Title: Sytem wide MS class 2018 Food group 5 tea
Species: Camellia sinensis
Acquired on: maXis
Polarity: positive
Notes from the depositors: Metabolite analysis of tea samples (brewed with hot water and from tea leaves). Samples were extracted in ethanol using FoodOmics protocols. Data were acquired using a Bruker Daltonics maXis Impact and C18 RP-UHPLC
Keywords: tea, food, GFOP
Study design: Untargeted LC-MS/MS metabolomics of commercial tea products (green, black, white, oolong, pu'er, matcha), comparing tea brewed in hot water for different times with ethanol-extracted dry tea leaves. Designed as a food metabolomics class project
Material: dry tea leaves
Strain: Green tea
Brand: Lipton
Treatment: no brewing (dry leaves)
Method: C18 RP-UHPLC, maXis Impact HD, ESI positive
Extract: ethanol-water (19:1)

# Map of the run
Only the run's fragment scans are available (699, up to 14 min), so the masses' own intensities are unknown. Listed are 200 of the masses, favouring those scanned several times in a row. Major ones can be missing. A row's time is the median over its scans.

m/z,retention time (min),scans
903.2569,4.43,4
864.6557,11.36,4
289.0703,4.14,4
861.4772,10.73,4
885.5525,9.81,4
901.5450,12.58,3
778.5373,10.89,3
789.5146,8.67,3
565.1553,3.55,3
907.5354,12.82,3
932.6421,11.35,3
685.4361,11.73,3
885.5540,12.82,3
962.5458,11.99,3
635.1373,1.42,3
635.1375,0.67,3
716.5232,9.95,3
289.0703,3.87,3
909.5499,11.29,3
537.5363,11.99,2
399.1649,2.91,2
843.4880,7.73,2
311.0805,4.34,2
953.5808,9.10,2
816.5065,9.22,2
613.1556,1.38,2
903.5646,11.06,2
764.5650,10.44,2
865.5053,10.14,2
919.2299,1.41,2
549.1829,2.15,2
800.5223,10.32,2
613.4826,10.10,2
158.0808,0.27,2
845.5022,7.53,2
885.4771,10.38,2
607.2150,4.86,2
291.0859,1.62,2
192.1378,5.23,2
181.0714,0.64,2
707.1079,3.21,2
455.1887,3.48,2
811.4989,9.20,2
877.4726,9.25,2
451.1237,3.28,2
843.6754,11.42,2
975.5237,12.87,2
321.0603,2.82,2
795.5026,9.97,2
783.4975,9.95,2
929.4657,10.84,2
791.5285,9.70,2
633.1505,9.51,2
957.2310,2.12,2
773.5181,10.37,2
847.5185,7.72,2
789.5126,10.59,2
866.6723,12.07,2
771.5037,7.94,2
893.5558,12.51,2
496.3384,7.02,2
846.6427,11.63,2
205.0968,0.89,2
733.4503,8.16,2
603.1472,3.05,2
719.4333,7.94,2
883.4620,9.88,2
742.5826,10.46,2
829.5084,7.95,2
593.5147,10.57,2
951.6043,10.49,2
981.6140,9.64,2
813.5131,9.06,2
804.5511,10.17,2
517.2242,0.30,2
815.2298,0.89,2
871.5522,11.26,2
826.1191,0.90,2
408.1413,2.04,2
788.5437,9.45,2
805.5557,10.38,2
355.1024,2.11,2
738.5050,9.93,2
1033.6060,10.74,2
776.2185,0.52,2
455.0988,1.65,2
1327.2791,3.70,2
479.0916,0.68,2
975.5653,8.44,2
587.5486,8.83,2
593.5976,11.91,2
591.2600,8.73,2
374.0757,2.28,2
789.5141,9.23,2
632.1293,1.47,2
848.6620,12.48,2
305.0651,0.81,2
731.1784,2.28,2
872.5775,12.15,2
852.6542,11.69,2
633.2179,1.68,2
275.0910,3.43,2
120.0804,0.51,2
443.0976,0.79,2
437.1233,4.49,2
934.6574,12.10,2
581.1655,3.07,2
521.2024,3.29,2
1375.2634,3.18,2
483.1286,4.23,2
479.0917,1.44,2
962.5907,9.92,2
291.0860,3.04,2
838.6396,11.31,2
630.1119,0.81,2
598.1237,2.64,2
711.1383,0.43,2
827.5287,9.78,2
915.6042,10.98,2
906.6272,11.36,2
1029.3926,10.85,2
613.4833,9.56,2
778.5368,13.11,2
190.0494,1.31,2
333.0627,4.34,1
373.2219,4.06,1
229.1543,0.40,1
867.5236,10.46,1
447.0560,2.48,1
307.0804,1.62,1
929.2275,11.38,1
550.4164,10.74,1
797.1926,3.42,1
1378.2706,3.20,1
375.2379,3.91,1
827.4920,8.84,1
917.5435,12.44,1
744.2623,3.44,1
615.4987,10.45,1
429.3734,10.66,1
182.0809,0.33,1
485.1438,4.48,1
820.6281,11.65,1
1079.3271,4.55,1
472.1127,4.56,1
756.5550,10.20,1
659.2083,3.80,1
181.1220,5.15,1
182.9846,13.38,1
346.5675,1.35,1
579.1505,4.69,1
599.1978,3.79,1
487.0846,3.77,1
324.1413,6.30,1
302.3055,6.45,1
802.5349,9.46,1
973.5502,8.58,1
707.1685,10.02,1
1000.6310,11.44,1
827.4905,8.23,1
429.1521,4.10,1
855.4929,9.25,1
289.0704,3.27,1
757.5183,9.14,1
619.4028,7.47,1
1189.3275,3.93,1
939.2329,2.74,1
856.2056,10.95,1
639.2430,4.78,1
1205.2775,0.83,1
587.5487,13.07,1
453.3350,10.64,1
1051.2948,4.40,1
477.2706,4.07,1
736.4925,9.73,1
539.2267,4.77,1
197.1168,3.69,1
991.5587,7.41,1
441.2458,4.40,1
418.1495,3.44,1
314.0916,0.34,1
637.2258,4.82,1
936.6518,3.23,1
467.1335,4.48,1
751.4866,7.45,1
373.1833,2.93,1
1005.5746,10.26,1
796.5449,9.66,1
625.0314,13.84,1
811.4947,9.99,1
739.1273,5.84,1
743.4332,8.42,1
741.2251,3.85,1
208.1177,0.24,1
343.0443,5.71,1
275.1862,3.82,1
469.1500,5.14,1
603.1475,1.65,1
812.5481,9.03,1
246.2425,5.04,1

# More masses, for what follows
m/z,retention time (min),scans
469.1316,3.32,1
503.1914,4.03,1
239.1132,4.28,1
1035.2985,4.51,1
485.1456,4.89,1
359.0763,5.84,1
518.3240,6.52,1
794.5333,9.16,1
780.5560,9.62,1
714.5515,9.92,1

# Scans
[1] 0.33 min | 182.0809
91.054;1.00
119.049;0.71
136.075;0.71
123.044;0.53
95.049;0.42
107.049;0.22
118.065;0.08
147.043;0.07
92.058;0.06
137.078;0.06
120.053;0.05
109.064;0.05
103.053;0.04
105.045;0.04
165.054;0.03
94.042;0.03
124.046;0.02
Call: Level 2: Tyrosine | C9H11NO3 | [M+H]+ | NC(Cc1ccc(O)cc1)C(=O)O. Class: Carboxylic acids and derivatives.
Peak assignments:
- 91.054 C7H7+ benzyl/tropylium
- 95.049 C6H7O+ (C3H5NO2 lost)
- 103.053 C8H7+ (CH5NO3 lost)
- 107.049 C7H7O+ hydroxybenzyl
- 109.064 C7H9O+ (C2H3NO2 lost)
- 118.065 C8H8N+ (CH2O2 + H2O lost)
- 119.049 C8H7O+ (CH5NO2 lost)
- 123.044 C7H7O2+ (C2H5NO lost)
- 136.075 C8H10NO+ tyrosine immonium
- 147.043 C9H7O2+ (H2O + NH3 lost)
- 165.054 C9H9O3+ (NH3 lost)

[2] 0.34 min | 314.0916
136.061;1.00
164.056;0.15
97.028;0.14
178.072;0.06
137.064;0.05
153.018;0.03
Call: Neutral formula C11H15N5O4S ([M+H]+); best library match 5'-Deoxy-5'-(methylsulfinyl)adenosine, SMILES C1(O)C(O)C(CS(C)=O)OC1n1cnc2c(N)ncnc21. Belongs to Nucleosides, nucleotides, and analogues / 5'-deoxyribonucleosides.
Peak assignments:
- 97.028 C5H5O2+
- 136.061 C5H6N5+ protonated adenine
- 164.056 C6H6N5O+
- 178.072 C7H8N5O+

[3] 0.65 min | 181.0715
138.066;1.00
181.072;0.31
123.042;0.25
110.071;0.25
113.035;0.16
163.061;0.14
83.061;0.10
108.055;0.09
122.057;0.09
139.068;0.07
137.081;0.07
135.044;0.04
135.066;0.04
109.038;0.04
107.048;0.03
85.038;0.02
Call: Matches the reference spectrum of Theobromine. Formula C7H8N4O2, ion [M+H]+, structure c1(=O)[nH]c(=O)n(C)c2ncn(C)c12. Belongs to Imidazopyrimidines.
Peak assignments:
- 83.061 C4H7N2+ (C3H2N2O2 lost)
- 108.055 C5H6N3+ (C2H3NO2 lost)
- 109.038 C5H5N2O+ (C2H4N2O lost)
- 110.071 C5H8N3+ (C2HNO2 lost)
- 113.035 C4H5N2O2+ (C3H4N2 lost)
- 123.042 C5H5N3O+•
- 135.066 C6H7N4+ (CH2O2 lost)
- 137.081 C6H9N4+ (CO2 lost)
- 138.066 C6H8N3O+ (HNCO lost)
- 163.061 C7H7N4O+ (H2O lost)
- 181.072 precursor

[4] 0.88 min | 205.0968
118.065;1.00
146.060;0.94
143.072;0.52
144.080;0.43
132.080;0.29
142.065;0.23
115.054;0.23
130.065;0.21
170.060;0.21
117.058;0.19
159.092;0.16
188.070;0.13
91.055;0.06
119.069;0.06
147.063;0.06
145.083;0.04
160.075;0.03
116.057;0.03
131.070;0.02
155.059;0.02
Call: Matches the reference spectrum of Tryptophan. Formula C11H12N2O2, ion [M+H]+, structure C(=O)(O)C(N)Cc1c[nH]c2ccccc12. Class: Organoheterocyclic compounds / Indoles and derivatives.
Peak assignments:
- 91.055 C7H7+
- 115.054 C9H7+ (C2H6N2O2 lost)
- 117.058 C8H7N+•
- 118.065 C8H8N+ (C3H5NO2 lost)
- 130.065 C9H8N+ indolylmethyl (quinolinium)
- 132.080 C9H10N+ (C2H3NO2 lost)
- 142.065 C10H8N+ (CH5NO2 lost)
- 143.072 C10H9N+•
- 144.080 C10H10N+ (CH3NO2 lost)
- 146.060 C9H8NO+ (C2H5NO lost)
- 159.092 C10H11N2+ tryptophan immonium
- 170.060 C11H8NO+ (H2O + NH3 lost)
- 188.070 C11H10NO2+ (NH3 lost)

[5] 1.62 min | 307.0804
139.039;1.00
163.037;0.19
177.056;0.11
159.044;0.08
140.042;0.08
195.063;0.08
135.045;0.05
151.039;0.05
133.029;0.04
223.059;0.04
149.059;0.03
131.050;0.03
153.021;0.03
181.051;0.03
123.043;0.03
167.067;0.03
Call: Putatively Epigallocatechin (C15H14O7, [M+H]+): Oc1cc(C2Oc3cc(O)cc(O)c3CC2O)cc(O)c1O. (Phenylpropanoids and polyketides / Flavonoids).
Peak assignments:
- 123.043 C7H7O2+
- 133.029 C8H5O2+
- 139.039 C7H7O3+
- 149.059 C9H9O2+
- 151.039 C8H7O3+
- 159.044 C10H7O2+
- 223.059 C11H11O5+ (C4H4O2 lost)

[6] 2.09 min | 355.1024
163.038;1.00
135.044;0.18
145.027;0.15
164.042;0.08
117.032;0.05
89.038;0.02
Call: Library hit: Chlorogenic Acid; C16H18O9; [M+H]+; O=C(C=Cc1ccc(O)c(O)c1)OC1CC(O)(C(=O)O)CC(O)C1O. The isomer Cryptochlorogenic acid (O=C(C=Cc1ccc(O)c(O)c1)OC1C(O)CC(O)(C(=O)O)CC1O) fits about as well. Compound class: Organooxygen compounds.
Peak assignments:
- 89.038 C7H5+
- 117.032 C8H5O+
- 135.044 C8H7O2+
- 145.027 C9H5O2+
- 163.038 C9H7O3+

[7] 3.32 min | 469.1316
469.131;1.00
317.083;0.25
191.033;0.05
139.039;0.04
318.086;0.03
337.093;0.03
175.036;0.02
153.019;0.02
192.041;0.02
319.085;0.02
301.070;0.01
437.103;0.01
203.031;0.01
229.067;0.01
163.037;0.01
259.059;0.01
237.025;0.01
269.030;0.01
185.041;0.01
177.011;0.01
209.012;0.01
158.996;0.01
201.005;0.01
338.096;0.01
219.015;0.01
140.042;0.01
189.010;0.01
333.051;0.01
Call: Likely Gaultherin, COC(=O)c1ccccc1OC1OC(COC2OCC(O)C(O)C2O)C(O)C(O)C1O or a close isomer (C19H26O12, [M+Na]+). Class: Organooxygen compounds.
Peak assignments:
- 139.039 C7H7O3+
- 153.019 C7H5O4+
- 175.036 C8H8NaO3+
- 191.033 C10H7O4+
- 203.031 C9H8NaO4+
- 229.067 C8H14NaO6+
- 301.070 C16H13O6+
- 317.083 C11H18NaO9+
- 437.103 C18H22NaO11+ (CH4O lost)
- 469.131 precursor
Possible structures for C19H26O12 [M+Na]+ (probability):
- Gaultherin, COC(=O)c1ccccc1OC1OC(COC2OCC(O)C(O)C2O)C(O)C(O)C1O (0.38)
- not listed (0.62)

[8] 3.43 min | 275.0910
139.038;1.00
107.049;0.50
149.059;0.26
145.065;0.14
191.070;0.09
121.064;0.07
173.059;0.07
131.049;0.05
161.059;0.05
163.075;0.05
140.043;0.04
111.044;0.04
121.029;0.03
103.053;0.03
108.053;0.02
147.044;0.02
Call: Putatively Afzelechin (C15H14O5, [M+H]+): c1(O)cc(O)cc2c1CC(O)C(c1ccc(O)cc1)O2. Belongs to Phenylpropanoids and polyketides > Flavonoids.
Peak assignments:
- 103.053 C8H7+
- 107.049 C7H7O+ hydroxybenzyl
- 111.044 C6H7O2+
- 121.064 C8H9O+
- 139.038 C7H7O3+
- 145.065 C10H9O+
- 147.044 C9H7O2+
- 149.059 C9H9O2+
- 161.059 C10H9O2+
- 163.075 C10H11O2+
- 173.059 C11H9O2+
- 191.070 C11H11O3+ (C4H4O2 lost)

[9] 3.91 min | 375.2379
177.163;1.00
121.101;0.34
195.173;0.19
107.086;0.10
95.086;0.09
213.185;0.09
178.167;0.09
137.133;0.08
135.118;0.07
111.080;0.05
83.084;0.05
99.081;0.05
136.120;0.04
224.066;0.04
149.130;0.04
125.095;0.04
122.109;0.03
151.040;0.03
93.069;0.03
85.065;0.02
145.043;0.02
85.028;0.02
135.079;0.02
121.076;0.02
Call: Tentatively Tsangane L 3-glucoside, CC1=C(CCC(C)O)C(C)(C)CC(OC2OC(CO)C(O)C(O)C2O)C1 or a related isomer (C19H34O7, [M+H]+). Class: Prenol lipids.
Peak assignments:
- 83.084 C6H11+
- 95.086 C7H11+
- 111.080 C7H11O+
- 121.101 C9H13+
- 177.163 C13H21+
- 195.173 C13H23O+
- 213.185 C13H25O2+
Possible structures for C19H34O7 [M+H]+ (probability):
- Tsangane L 3-glucoside, CC1=C(CCC(C)O)C(C)(C)CC(OC2OC(CO)C(O)C(O)C2O)C1 (0.34)
- CC1=C(CCC(C)OC2OC(CO)C(O)C(O)C2O)C(C)(C)CC(O)C1 (0.12)
- not listed (0.54)

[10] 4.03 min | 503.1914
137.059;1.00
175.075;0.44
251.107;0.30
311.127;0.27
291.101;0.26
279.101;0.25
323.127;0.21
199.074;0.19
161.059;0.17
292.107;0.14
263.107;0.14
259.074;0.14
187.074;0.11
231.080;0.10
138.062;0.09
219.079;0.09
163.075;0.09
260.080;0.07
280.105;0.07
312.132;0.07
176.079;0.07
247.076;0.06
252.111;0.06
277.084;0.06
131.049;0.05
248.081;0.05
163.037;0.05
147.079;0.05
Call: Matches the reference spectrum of Dehydrodiconiferyl alcohol 4-O-beta-D-glucopyranoside. Formula C26H32O11, ion [M+H-H2O]+, structure COc1cc(C2Oc3c(OC)cc(C=CCO)cc3C2CO)ccc1OC1OC(CO)C(O)C(O)C1O. Stereochemistry is not determined. Belongs to 2-arylbenzofuran flavonoids.
Peak assignments:
- 137.059 C8H9O2+
- 147.079 C10H11O+
- 161.059 C10H9O2+
- 175.075 C11H11O2+
- 187.074 C12H11O2+
- 199.074 C13H11O2+
- 219.079 C16H11O+
- 231.080 C17H11O+
- 251.107 C17H15O2+
- 259.074 C18H11O2+
- 263.107 C18H15O2+
- 277.084 C18H13O3+
- 279.101 C18H15O3+
- 291.101 C19H15O3+
- 292.107 C19H16O3+•
- 311.127 C19H19O4+
- 323.127 C20H19O4+

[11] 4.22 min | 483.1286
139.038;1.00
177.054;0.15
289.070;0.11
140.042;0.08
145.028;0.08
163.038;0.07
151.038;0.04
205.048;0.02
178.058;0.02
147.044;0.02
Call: Tentatively Epigallocatechin-3-O-ferulate, COc1cc(C=CC(=O)OC2Cc3c(O)cc(O)cc3OC2c2cc(O)c(O)c(O)c2)ccc1O or a related isomer (C25H22O10, [M+H]+). Class: Flavonoids.
Peak assignments:
- 139.038 C7H7O3+
- 145.028 C9H5O2+
- 151.038 C8H7O3+
- 163.038 C9H7O3+
- 177.054 C10H9O3+
- 289.070 C15H13O6+
Possible structures for C25H22O10 [M+H]+ (probability):
- Epigallocatechin-3-O-ferulate, COc1cc(C=CC(=O)OC2Cc3c(O)cc(O)cc3OC2c2cc(O)c(O)c(O)c2)ccc1O (0.36)
- not listed (0.64)

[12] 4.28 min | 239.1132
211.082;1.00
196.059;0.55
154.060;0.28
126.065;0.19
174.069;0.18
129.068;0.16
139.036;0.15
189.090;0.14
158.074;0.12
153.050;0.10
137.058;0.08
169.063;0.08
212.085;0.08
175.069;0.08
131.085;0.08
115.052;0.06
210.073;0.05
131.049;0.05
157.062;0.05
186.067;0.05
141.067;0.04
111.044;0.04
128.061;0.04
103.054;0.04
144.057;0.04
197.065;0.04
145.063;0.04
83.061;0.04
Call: [M+H]+ of C10H14N4O3; best candidate, uncertain: 8-Ethoxycaffeine, CCOc1nc2c(c(=O)n(C)c(=O)n2C)n1C. Class: Imidazopyrimidines.
Peak assignments:
- 103.054 C8H7+
- 111.044 C6H7O2+
- 126.065 C5H8N3O+
- 137.058 C8H9O2+
- 154.060 C6H8N3O2+ (C4H7NO lost)
- 196.059 C7H8N4O3+•
- 211.082 C8H11N4O3+ (C2H4 lost)
Possible structures for C10H14N4O3 [M+H]+ (probability):
- 8-Ethoxycaffeine, CCOc1nc2c(c(=O)n(C)c(=O)n2C)n1C (0.64)
- not listed (0.36)

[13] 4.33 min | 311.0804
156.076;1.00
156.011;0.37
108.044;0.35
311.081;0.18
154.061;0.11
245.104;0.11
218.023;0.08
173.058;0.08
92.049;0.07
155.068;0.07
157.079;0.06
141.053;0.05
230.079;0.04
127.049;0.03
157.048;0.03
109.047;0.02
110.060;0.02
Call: [M+H]+ of C12H14N4O4S, probably Sulfadimethoxine, COc1cc(NS(=O)(=O)c2ccc(N)cc2)nc(OC)n1. Class: Benzene and substituted derivatives.
Peak assignments:
- 92.049 C6H6N+
- 108.044 C6H6NO+
- 154.061 C6H8N3O2+
- 156.011 C6H6NO2S+
- 156.076 C6H10N3O2+
- 218.023 C6H8N3O4S+ (C6H7N lost)
- 245.104 C12H13N4O2+ (H2O2S lost)
- 311.081 precursor
Possible structures for C12H14N4O4S [M+H]+ (probability):
- Sulfadimethoxine, COc1cc(NS(=O)(=O)c2ccc(N)cc2)nc(OC)n1 (0.79)
- sulphamoprine, COc1cc(OC)nc(NS(=O)(=O)c2ccc(N)cc2)n1 (0.09)
- Sulfadoxine, COc1ncnc(NS(=O)(=O)c2ccc(N)cc2)c1OC (0.05)
- not listed (0.07)

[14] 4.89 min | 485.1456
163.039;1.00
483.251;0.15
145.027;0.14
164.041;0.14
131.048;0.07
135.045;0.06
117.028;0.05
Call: Tentatively O=C(C=Cc1ccccc1)OC1CC(O)(C(=O)O)CC(OC(=O)C=Cc2ccc(O)c(O)c2)C1O or a related isomer (C25H24O10, [M+H]+). Class: Organooxygen compounds.
Peak assignments:
- 131.048 C9H7O+
- 145.027 C9H5O2+
- 163.039 C9H7O3+
Possible structures for C25H24O10 [M+H]+ (probability):
- O=C(C=Cc1ccccc1)OC1CC(O)(C(=O)O)CC(OC(=O)C=Cc2ccc(O)c(O)c2)C1O (0.36)
- O=C(C=Cc1ccc(O)c(O)c1)OC1CC(O)(C(=O)O)CC(O)C1OC(=O)C=Cc1ccccc1 (in silico) (0.06)
- O=C(C=Cc1ccccc1)OC1CC(O)(C(=O)O)CC(O)C1OC(=O)C=Cc1ccc(O)c(O)c1 (in silico) (0.06)
- not listed (0.52)

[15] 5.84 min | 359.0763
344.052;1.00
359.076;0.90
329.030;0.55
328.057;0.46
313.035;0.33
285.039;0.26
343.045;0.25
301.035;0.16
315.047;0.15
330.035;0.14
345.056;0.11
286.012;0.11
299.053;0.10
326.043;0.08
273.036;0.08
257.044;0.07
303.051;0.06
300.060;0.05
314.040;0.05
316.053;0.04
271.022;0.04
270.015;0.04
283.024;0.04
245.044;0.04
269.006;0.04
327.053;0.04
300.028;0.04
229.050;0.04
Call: Tentatively COc1cc2c(=O)oc3c(OC)c(OC)cc4c(=O)oc(c1OC)c2c34 or a related isomer (C18H14O8, [M+H]+).
Peak assignments:
- 257.044 C14H9O5+
- 285.039 C15H9O6+ (C3H6O2 lost)
- 299.053 C16H11O6+ (C2H4O2 lost)
- 301.035 C15H9O7+ (C3H6O lost)
- 303.051 C15H11O7+ (C3H4O lost)
- 313.035 C16H9O7+ (C2H6O lost)
- 315.047 C16H11O7+ (C2H4O lost)
- 328.057 C17H12O7+•
- 329.030 C16H9O8+ (C2H6 lost)
- 343.045 C17H11O8+ (CH4 lost)
- 344.052 C17H12O8+•
- 359.076 precursor
Possible structures for C18H14O8 [M+H]+ (probability):
- COc1cc2c(=O)oc3c(OC)c(OC)cc4c(=O)oc(c1OC)c2c34 (0.14)
- not listed (0.86)

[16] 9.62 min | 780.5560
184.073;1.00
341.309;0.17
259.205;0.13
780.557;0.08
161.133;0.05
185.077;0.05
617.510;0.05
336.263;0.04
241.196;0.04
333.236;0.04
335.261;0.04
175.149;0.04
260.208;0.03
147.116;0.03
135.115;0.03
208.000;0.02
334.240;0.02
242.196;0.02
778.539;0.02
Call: Level 3: PC 36:5 | C44H78NO8P | [M+H]+.
Peak assignments:
- 161.133 C12H17+
- 184.073 C5H15NO4P+
- 259.205 C18H27O+
- 617.510 C39H69O5+
- 780.557 precursor

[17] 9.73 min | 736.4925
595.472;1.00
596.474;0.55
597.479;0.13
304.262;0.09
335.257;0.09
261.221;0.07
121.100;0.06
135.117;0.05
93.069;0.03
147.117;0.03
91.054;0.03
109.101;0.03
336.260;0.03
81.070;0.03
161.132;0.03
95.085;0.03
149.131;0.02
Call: PE 36:6, C41H70NO8P, [M+H]+; phosphatidylethanolamine by its class-specific fragments.
Peak assignments:
- 121.100 C9H13+
- 135.117 C10H15+
- 261.221 C18H29O+
- 304.262 C20H34NO+
- 335.257 C21H35O3+
- 595.472 C39H63O4+

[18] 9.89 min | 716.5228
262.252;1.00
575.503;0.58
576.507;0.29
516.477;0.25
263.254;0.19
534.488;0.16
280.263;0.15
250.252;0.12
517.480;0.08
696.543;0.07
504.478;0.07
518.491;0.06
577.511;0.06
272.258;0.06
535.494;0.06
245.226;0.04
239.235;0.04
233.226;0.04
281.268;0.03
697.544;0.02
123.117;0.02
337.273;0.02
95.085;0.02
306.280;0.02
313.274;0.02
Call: Fragments are those of a phosphatidylethanolamine. Mass fits PE 34:2, C39H74NO8P, as [M+H]+.
Peak assignments:
- 250.252 C17H32N+
- 262.252 C18H32N+
- 272.258 C16H34NO2+
- 280.263 C18H34NO+
- 504.478 C33H62NO2+
- 516.477 C34H62NO2+
- 518.491 C34H64NO2+
- 534.488 C34H64NO3+
- 575.503 C37H67O4+

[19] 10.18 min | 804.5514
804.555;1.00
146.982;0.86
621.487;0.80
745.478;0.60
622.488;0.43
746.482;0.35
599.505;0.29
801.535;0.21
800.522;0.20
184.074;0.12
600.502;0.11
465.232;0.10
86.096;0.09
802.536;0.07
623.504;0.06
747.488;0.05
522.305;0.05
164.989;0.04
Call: Level 3: C44H80NO8P | [M+Na]+ | PC 36:4 or isomer. Belongs to phosphatidylcholine.
Peak assignments:
- 86.096 C5H12N+
- 146.982 C2H5NaO4P+
- 622.488 C35H70NNaO4P+
- 745.478 C41H71NaO8P+ (C3H9N lost)
- 746.482 C41H72NaO8P+•
- 804.555 precursor

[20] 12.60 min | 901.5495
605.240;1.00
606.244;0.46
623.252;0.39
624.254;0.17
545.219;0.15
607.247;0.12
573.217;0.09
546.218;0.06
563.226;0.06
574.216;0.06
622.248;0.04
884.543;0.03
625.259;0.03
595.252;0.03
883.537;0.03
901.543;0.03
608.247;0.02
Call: Tentatively C=Cc1c(C)c2cc3nc(c4c5[nH]c(cc6nc(cc1[nH]2)C(C=O)=C6CC)c(C)c5C(=O)C4(O)C(=O)OC)C(CCC(=O)OCC=C(C)CCCC(C)CCCC(C)CCCC(C)C)C3C or a related isomer (C55H72N4O7, [M+H]+). Class: Tetrapyrroles and derivatives.
Peak assignments:
- 545.219 C33H29N4O4+
- 563.226 C33H31N4O5+
- 605.240 C35H33N4O6+
- 901.543 precursor

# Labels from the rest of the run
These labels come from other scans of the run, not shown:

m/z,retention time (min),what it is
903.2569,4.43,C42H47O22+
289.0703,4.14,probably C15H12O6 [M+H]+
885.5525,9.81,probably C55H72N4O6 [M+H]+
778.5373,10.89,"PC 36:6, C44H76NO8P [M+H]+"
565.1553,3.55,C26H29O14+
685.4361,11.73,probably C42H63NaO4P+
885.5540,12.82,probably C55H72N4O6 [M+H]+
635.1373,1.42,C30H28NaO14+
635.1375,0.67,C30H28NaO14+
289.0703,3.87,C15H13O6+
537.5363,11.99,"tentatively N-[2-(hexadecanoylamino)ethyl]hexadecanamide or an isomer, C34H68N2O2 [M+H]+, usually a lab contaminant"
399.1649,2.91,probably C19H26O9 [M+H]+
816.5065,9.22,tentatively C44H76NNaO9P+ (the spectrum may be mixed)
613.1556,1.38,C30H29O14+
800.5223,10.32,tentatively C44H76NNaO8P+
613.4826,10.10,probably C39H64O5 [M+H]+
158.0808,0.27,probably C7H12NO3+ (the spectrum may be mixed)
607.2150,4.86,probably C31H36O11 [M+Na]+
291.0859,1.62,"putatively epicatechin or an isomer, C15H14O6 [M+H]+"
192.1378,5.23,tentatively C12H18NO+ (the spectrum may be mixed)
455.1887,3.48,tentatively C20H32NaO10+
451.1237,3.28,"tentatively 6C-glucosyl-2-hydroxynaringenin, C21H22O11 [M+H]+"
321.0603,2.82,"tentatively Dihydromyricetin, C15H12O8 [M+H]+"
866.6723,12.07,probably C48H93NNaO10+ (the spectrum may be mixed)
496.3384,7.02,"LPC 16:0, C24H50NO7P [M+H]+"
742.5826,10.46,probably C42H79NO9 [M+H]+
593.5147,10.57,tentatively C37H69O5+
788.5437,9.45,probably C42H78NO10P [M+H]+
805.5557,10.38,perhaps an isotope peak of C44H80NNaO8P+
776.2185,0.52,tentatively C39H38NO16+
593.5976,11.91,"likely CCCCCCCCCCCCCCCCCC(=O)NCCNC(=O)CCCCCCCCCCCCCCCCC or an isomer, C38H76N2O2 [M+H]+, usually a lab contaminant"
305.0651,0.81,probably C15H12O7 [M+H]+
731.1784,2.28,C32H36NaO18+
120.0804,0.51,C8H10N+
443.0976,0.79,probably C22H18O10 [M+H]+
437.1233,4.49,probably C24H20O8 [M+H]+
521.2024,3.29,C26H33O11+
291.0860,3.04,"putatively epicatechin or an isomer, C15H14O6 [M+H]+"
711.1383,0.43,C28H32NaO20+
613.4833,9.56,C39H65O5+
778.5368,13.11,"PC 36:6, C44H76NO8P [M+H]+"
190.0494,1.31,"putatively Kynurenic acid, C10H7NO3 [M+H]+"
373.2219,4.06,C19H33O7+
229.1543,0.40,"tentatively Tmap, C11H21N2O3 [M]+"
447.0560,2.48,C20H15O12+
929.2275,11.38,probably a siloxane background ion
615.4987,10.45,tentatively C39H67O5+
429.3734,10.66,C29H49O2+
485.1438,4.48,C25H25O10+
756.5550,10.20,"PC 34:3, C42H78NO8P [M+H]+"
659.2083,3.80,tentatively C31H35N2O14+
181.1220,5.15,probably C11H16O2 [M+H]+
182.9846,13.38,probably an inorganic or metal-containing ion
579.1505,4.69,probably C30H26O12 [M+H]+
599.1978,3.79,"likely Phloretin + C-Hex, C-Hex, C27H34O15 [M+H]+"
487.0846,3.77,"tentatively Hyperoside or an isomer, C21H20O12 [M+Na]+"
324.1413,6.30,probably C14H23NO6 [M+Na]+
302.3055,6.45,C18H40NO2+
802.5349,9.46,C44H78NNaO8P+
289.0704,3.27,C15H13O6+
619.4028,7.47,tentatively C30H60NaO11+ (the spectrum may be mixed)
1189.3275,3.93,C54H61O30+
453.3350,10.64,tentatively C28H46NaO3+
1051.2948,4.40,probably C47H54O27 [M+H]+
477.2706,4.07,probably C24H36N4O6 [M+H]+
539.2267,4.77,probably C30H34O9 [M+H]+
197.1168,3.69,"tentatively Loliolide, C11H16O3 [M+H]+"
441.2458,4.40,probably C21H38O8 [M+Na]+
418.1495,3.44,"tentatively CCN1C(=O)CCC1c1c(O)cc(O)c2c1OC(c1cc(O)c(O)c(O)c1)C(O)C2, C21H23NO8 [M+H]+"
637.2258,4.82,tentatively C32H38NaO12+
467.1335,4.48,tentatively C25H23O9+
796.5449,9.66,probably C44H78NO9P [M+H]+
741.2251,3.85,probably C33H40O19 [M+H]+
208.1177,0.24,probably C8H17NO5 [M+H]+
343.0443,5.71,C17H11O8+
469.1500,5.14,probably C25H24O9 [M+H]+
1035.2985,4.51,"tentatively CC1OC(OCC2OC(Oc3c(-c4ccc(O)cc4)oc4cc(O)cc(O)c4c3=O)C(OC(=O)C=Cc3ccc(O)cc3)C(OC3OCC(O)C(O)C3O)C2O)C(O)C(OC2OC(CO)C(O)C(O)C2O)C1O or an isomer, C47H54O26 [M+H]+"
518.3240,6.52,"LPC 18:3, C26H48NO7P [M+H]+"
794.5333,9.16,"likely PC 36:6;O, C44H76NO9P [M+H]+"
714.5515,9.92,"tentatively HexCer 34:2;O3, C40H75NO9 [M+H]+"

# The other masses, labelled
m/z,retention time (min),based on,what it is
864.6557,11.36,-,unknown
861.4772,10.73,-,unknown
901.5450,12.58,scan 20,"tentatively C=Cc1c(C)c2cc3nc(c4c5[nH]c(cc6nc(cc1[nH]2)C(C=O)=C6CC)c(C)c5C(=O)C4(O)C(=O)OC)C(CCC(=O)OCC=C(C)CCCC(C)CCCC(C)CCCC(C)C)C3C or an isomer, C55H72N4O7 [M+H]+"
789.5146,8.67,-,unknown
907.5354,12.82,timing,probably [M+Na]+ of the molecule that gives 885.5540 (C55H72N4O6)
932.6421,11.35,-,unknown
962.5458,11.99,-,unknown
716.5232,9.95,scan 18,"PE 34:2, C39H74NO8P [M+H]+"
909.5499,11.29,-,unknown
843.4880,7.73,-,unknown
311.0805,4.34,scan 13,"likely Sulfadimethoxine, C12H14N4O4S [M+H]+, often an added standard"
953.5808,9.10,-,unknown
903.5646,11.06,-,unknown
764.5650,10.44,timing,probably [M+Na]+ of the molecule that gives 742.5826 (C42H79NO9)
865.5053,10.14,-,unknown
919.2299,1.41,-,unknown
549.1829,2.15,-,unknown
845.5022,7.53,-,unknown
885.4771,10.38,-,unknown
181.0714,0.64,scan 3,"putatively Theobromine, C7H8N4O2 [M+H]+"
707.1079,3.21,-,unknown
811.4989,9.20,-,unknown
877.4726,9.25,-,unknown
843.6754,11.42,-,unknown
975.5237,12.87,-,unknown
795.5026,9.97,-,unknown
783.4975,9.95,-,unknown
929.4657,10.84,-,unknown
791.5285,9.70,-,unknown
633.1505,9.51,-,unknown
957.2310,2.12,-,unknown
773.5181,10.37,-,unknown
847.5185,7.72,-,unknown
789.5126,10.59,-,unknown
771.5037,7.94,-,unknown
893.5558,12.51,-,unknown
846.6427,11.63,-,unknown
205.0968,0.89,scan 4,"putatively Tryptophan, C11H12N2O2 [M+H]+"
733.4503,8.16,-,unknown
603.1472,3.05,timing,probably [2M+Na]+ of the molecule that gives 291.0860 (putatively epicatechin or an isomer)
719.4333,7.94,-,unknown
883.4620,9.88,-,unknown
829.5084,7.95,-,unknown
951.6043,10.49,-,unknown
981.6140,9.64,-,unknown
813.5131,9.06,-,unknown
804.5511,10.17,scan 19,"tentatively PC 36:4 or an isomer, C44H80NO8P [M+Na]+"
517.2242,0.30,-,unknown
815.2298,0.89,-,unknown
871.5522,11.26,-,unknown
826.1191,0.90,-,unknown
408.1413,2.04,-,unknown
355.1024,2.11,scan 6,"putatively Chlorogenic Acid or an isomer, C16H18O9 [M+H]+"
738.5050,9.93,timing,probably [M+Na]+ of the molecule that gives 716.5232 (PE 34:2)
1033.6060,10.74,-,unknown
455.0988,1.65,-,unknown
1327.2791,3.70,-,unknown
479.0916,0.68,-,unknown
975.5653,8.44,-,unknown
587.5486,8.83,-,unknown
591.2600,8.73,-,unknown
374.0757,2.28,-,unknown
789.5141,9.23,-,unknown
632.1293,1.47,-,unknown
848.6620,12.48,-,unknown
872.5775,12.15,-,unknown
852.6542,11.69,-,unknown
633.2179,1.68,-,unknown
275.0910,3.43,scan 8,"putatively Afzelechin, C15H14O5 [M+H]+"
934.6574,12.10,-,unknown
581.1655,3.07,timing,probably [2M+H]+ of the molecule that gives 291.0860 (putatively epicatechin or an isomer)
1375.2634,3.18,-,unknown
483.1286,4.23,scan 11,"tentatively Epigallocatechin-3-O-ferulate or an isomer, C25H22O10 [M+H]+"
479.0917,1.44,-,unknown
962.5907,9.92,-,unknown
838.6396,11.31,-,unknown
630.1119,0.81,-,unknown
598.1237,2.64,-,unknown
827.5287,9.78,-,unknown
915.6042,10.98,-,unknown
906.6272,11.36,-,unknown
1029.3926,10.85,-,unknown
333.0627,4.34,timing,"probably [M+Na]+ of the molecule that gives 311.0805 (likely Sulfadimethoxine), often an added standard"
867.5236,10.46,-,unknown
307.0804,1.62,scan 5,"putatively Epigallocatechin, C15H14O7 [M+H]+"
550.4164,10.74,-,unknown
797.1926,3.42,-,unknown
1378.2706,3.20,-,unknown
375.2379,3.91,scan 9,"tentatively Tsangane L 3-glucoside or an isomer, C19H34O7 [M+H]+"
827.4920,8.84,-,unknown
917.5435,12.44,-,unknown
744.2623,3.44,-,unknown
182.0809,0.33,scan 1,"putatively Tyrosine, C9H11NO3 [M+H]+"
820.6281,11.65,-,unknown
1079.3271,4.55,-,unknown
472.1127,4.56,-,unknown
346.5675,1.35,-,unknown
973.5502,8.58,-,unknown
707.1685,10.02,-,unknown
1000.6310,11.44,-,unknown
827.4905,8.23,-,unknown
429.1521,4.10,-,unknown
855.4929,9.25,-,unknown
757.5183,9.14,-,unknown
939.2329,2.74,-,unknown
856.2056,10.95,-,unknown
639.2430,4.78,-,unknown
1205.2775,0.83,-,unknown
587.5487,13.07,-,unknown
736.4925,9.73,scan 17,"PE 36:6, C41H70NO8P [M+H]+"
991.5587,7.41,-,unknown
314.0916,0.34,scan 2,"putatively 5'-Deoxy-5'-(methylsulfinyl)adenosine, C11H15N5O4S [M+H]+"
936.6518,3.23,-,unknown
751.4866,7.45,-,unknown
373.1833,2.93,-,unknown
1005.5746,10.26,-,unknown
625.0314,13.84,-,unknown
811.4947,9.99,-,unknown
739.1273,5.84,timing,probably [2M+Na]+ of the molecule that gives 359.0763 (C18H14O8)
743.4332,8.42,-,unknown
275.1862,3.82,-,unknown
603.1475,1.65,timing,probably [2M+Na]+ of the molecule that gives 291.0859 (putatively epicatechin or an isomer)
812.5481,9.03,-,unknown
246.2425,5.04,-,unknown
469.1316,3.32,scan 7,"likely Gaultherin or an isomer, C19H26O12 [M+Na]+"
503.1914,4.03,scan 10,"putatively Dehydrodiconiferyl alcohol 4-O-beta-D-glucopyranoside or an isomer, C26H32O11 [M+H-H2O]+"
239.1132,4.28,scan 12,"tentatively 8-Ethoxycaffeine, C10H14N4O3 [M+H]+"
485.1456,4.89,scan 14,"tentatively O=C(C=Cc1ccccc1)OC1CC(O)(C(=O)O)CC(OC(=O)C=Cc2ccc(O)c(O)c2)C1O or an isomer, C25H24O10 [M+H]+"
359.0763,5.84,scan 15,"tentatively COc1cc2c(=O)oc3c(OC)c(OC)cc4c(=O)oc(c1OC)c2c34 or an isomer, C18H14O8 [M+H]+"
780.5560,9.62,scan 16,"PC 36:5, C44H78NO8P [M+H]+"

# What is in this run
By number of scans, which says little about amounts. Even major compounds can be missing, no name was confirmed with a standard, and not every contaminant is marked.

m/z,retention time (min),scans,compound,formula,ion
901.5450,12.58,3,tentatively C=Cc1c(C)c2cc3nc(c4c5[nH]c(cc6nc(cc1[nH]2)C(C=O)=C6CC)c(C)c5C(=O)C4(O)C(=O)OC)C(CCC(=O)OCC=C(C)CCCC(C)CCCC(C)CCCC(C)C)C3C or an isomer,C55H72N4O7,[M+H]+
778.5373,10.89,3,PC 36:6,C44H76NO8P,[M+H]+
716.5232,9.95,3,PE 34:2,C39H74NO8P,[M+H]+
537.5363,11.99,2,"tentatively N-[2-(hexadecanoylamino)ethyl]hexadecanamide or an isomer, usually a lab contaminant",C34H68N2O2,[M+H]+
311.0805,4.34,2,"likely Sulfadimethoxine, often an added standard",C12H14N4O4S,[M+H]+
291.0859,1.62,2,putatively epicatechin or an isomer,C15H14O6,[M+H]+
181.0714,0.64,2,putatively Theobromine,C7H8N4O2,[M+H]+
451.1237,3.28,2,tentatively 6C-glucosyl-2-hydroxynaringenin,C21H22O11,[M+H]+
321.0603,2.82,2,tentatively Dihydromyricetin,C15H12O8,[M+H]+
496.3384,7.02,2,LPC 16:0,C24H50NO7P,[M+H]+
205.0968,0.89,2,putatively Tryptophan,C11H12N2O2,[M+H]+
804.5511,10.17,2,tentatively PC 36:4 or an isomer,C44H80NO8P,[M+Na]+
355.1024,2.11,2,putatively Chlorogenic Acid or an isomer,C16H18O9,[M+H]+
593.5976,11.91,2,"likely CCCCCCCCCCCCCCCCCC(=O)NCCNC(=O)CCCCCCCCCCCCCCCCC or an isomer, usually a lab contaminant",C38H76N2O2,[M+H]+
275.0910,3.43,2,putatively Afzelechin,C15H14O5,[M+H]+
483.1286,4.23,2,tentatively Epigallocatechin-3-O-ferulate or an isomer,C25H22O10,[M+H]+
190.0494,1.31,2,putatively Kynurenic acid,C10H7NO3,[M+H]+
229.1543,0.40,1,tentatively Tmap,C11H21N2O3,[M]+
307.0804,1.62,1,putatively Epigallocatechin,C15H14O7,[M+H]+
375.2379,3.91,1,tentatively Tsangane L 3-glucoside or an isomer,C19H34O7,[M+H]+
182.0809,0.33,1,putatively Tyrosine,C9H11NO3,[M+H]+
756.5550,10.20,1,PC 34:3,C42H78NO8P,[M+H]+
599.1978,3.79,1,"likely Phloretin + C-Hex, C-Hex",C27H34O15,[M+H]+
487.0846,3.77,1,tentatively Hyperoside or an isomer,C21H20O12,[M+Na]+
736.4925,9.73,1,PE 36:6,C41H70NO8P,[M+H]+
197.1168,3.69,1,tentatively Loliolide,C11H16O3,[M+H]+
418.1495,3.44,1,tentatively CCN1C(=O)CCC1c1c(O)cc(O)c2c1OC(c1cc(O)c(O)c(O)c1)C(O)C2,C21H23NO8,[M+H]+
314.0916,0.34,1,putatively 5'-Deoxy-5'-(methylsulfinyl)adenosine,C11H15N5O4S,[M+H]+
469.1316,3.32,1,likely Gaultherin or an isomer,C19H26O12,[M+Na]+
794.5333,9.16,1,likely PC 36:6;O,C44H76NO9P,[M+H]+
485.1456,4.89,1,tentatively O=C(C=Cc1ccccc1)OC1CC(O)(C(=O)O)CC(OC(=O)C=Cc2ccc(O)c(O)c2)C1O or an isomer,C25H24O10,[M+H]+
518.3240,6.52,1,LPC 18:3,C26H48NO7P,[M+H]+
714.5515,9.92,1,tentatively HexCer 34:2;O3,C40H75NO9,[M+H]+
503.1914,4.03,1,putatively Dehydrodiconiferyl alcohol 4-O-beta-D-glucopyranoside or an isomer,C26H32O11,[M+H-H2O]+
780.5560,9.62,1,PC 36:5,C44H78NO8P,[M+H]+
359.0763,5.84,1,tentatively COc1cc2c(=O)oc3c(OC)c(OC)cc4c(=O)oc(c1OC)c2c34 or an isomer,C18H14O8,[M+H]+
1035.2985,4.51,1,tentatively CC1OC(OCC2OC(Oc3c(-c4ccc(O)cc4)oc4cc(O)cc(O)c4c3=O)C(OC(=O)C=Cc3ccc(O)cc3)C(OC3OCC(O)C(O)C3O)C2O)C(O)C(OC2OC(CO)C(O)C(O)C2O)C1O or an isomer,C47H54O26,[M+H]+
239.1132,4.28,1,tentatively 8-Ethoxycaffeine,C10H14N4O3,[M+H]+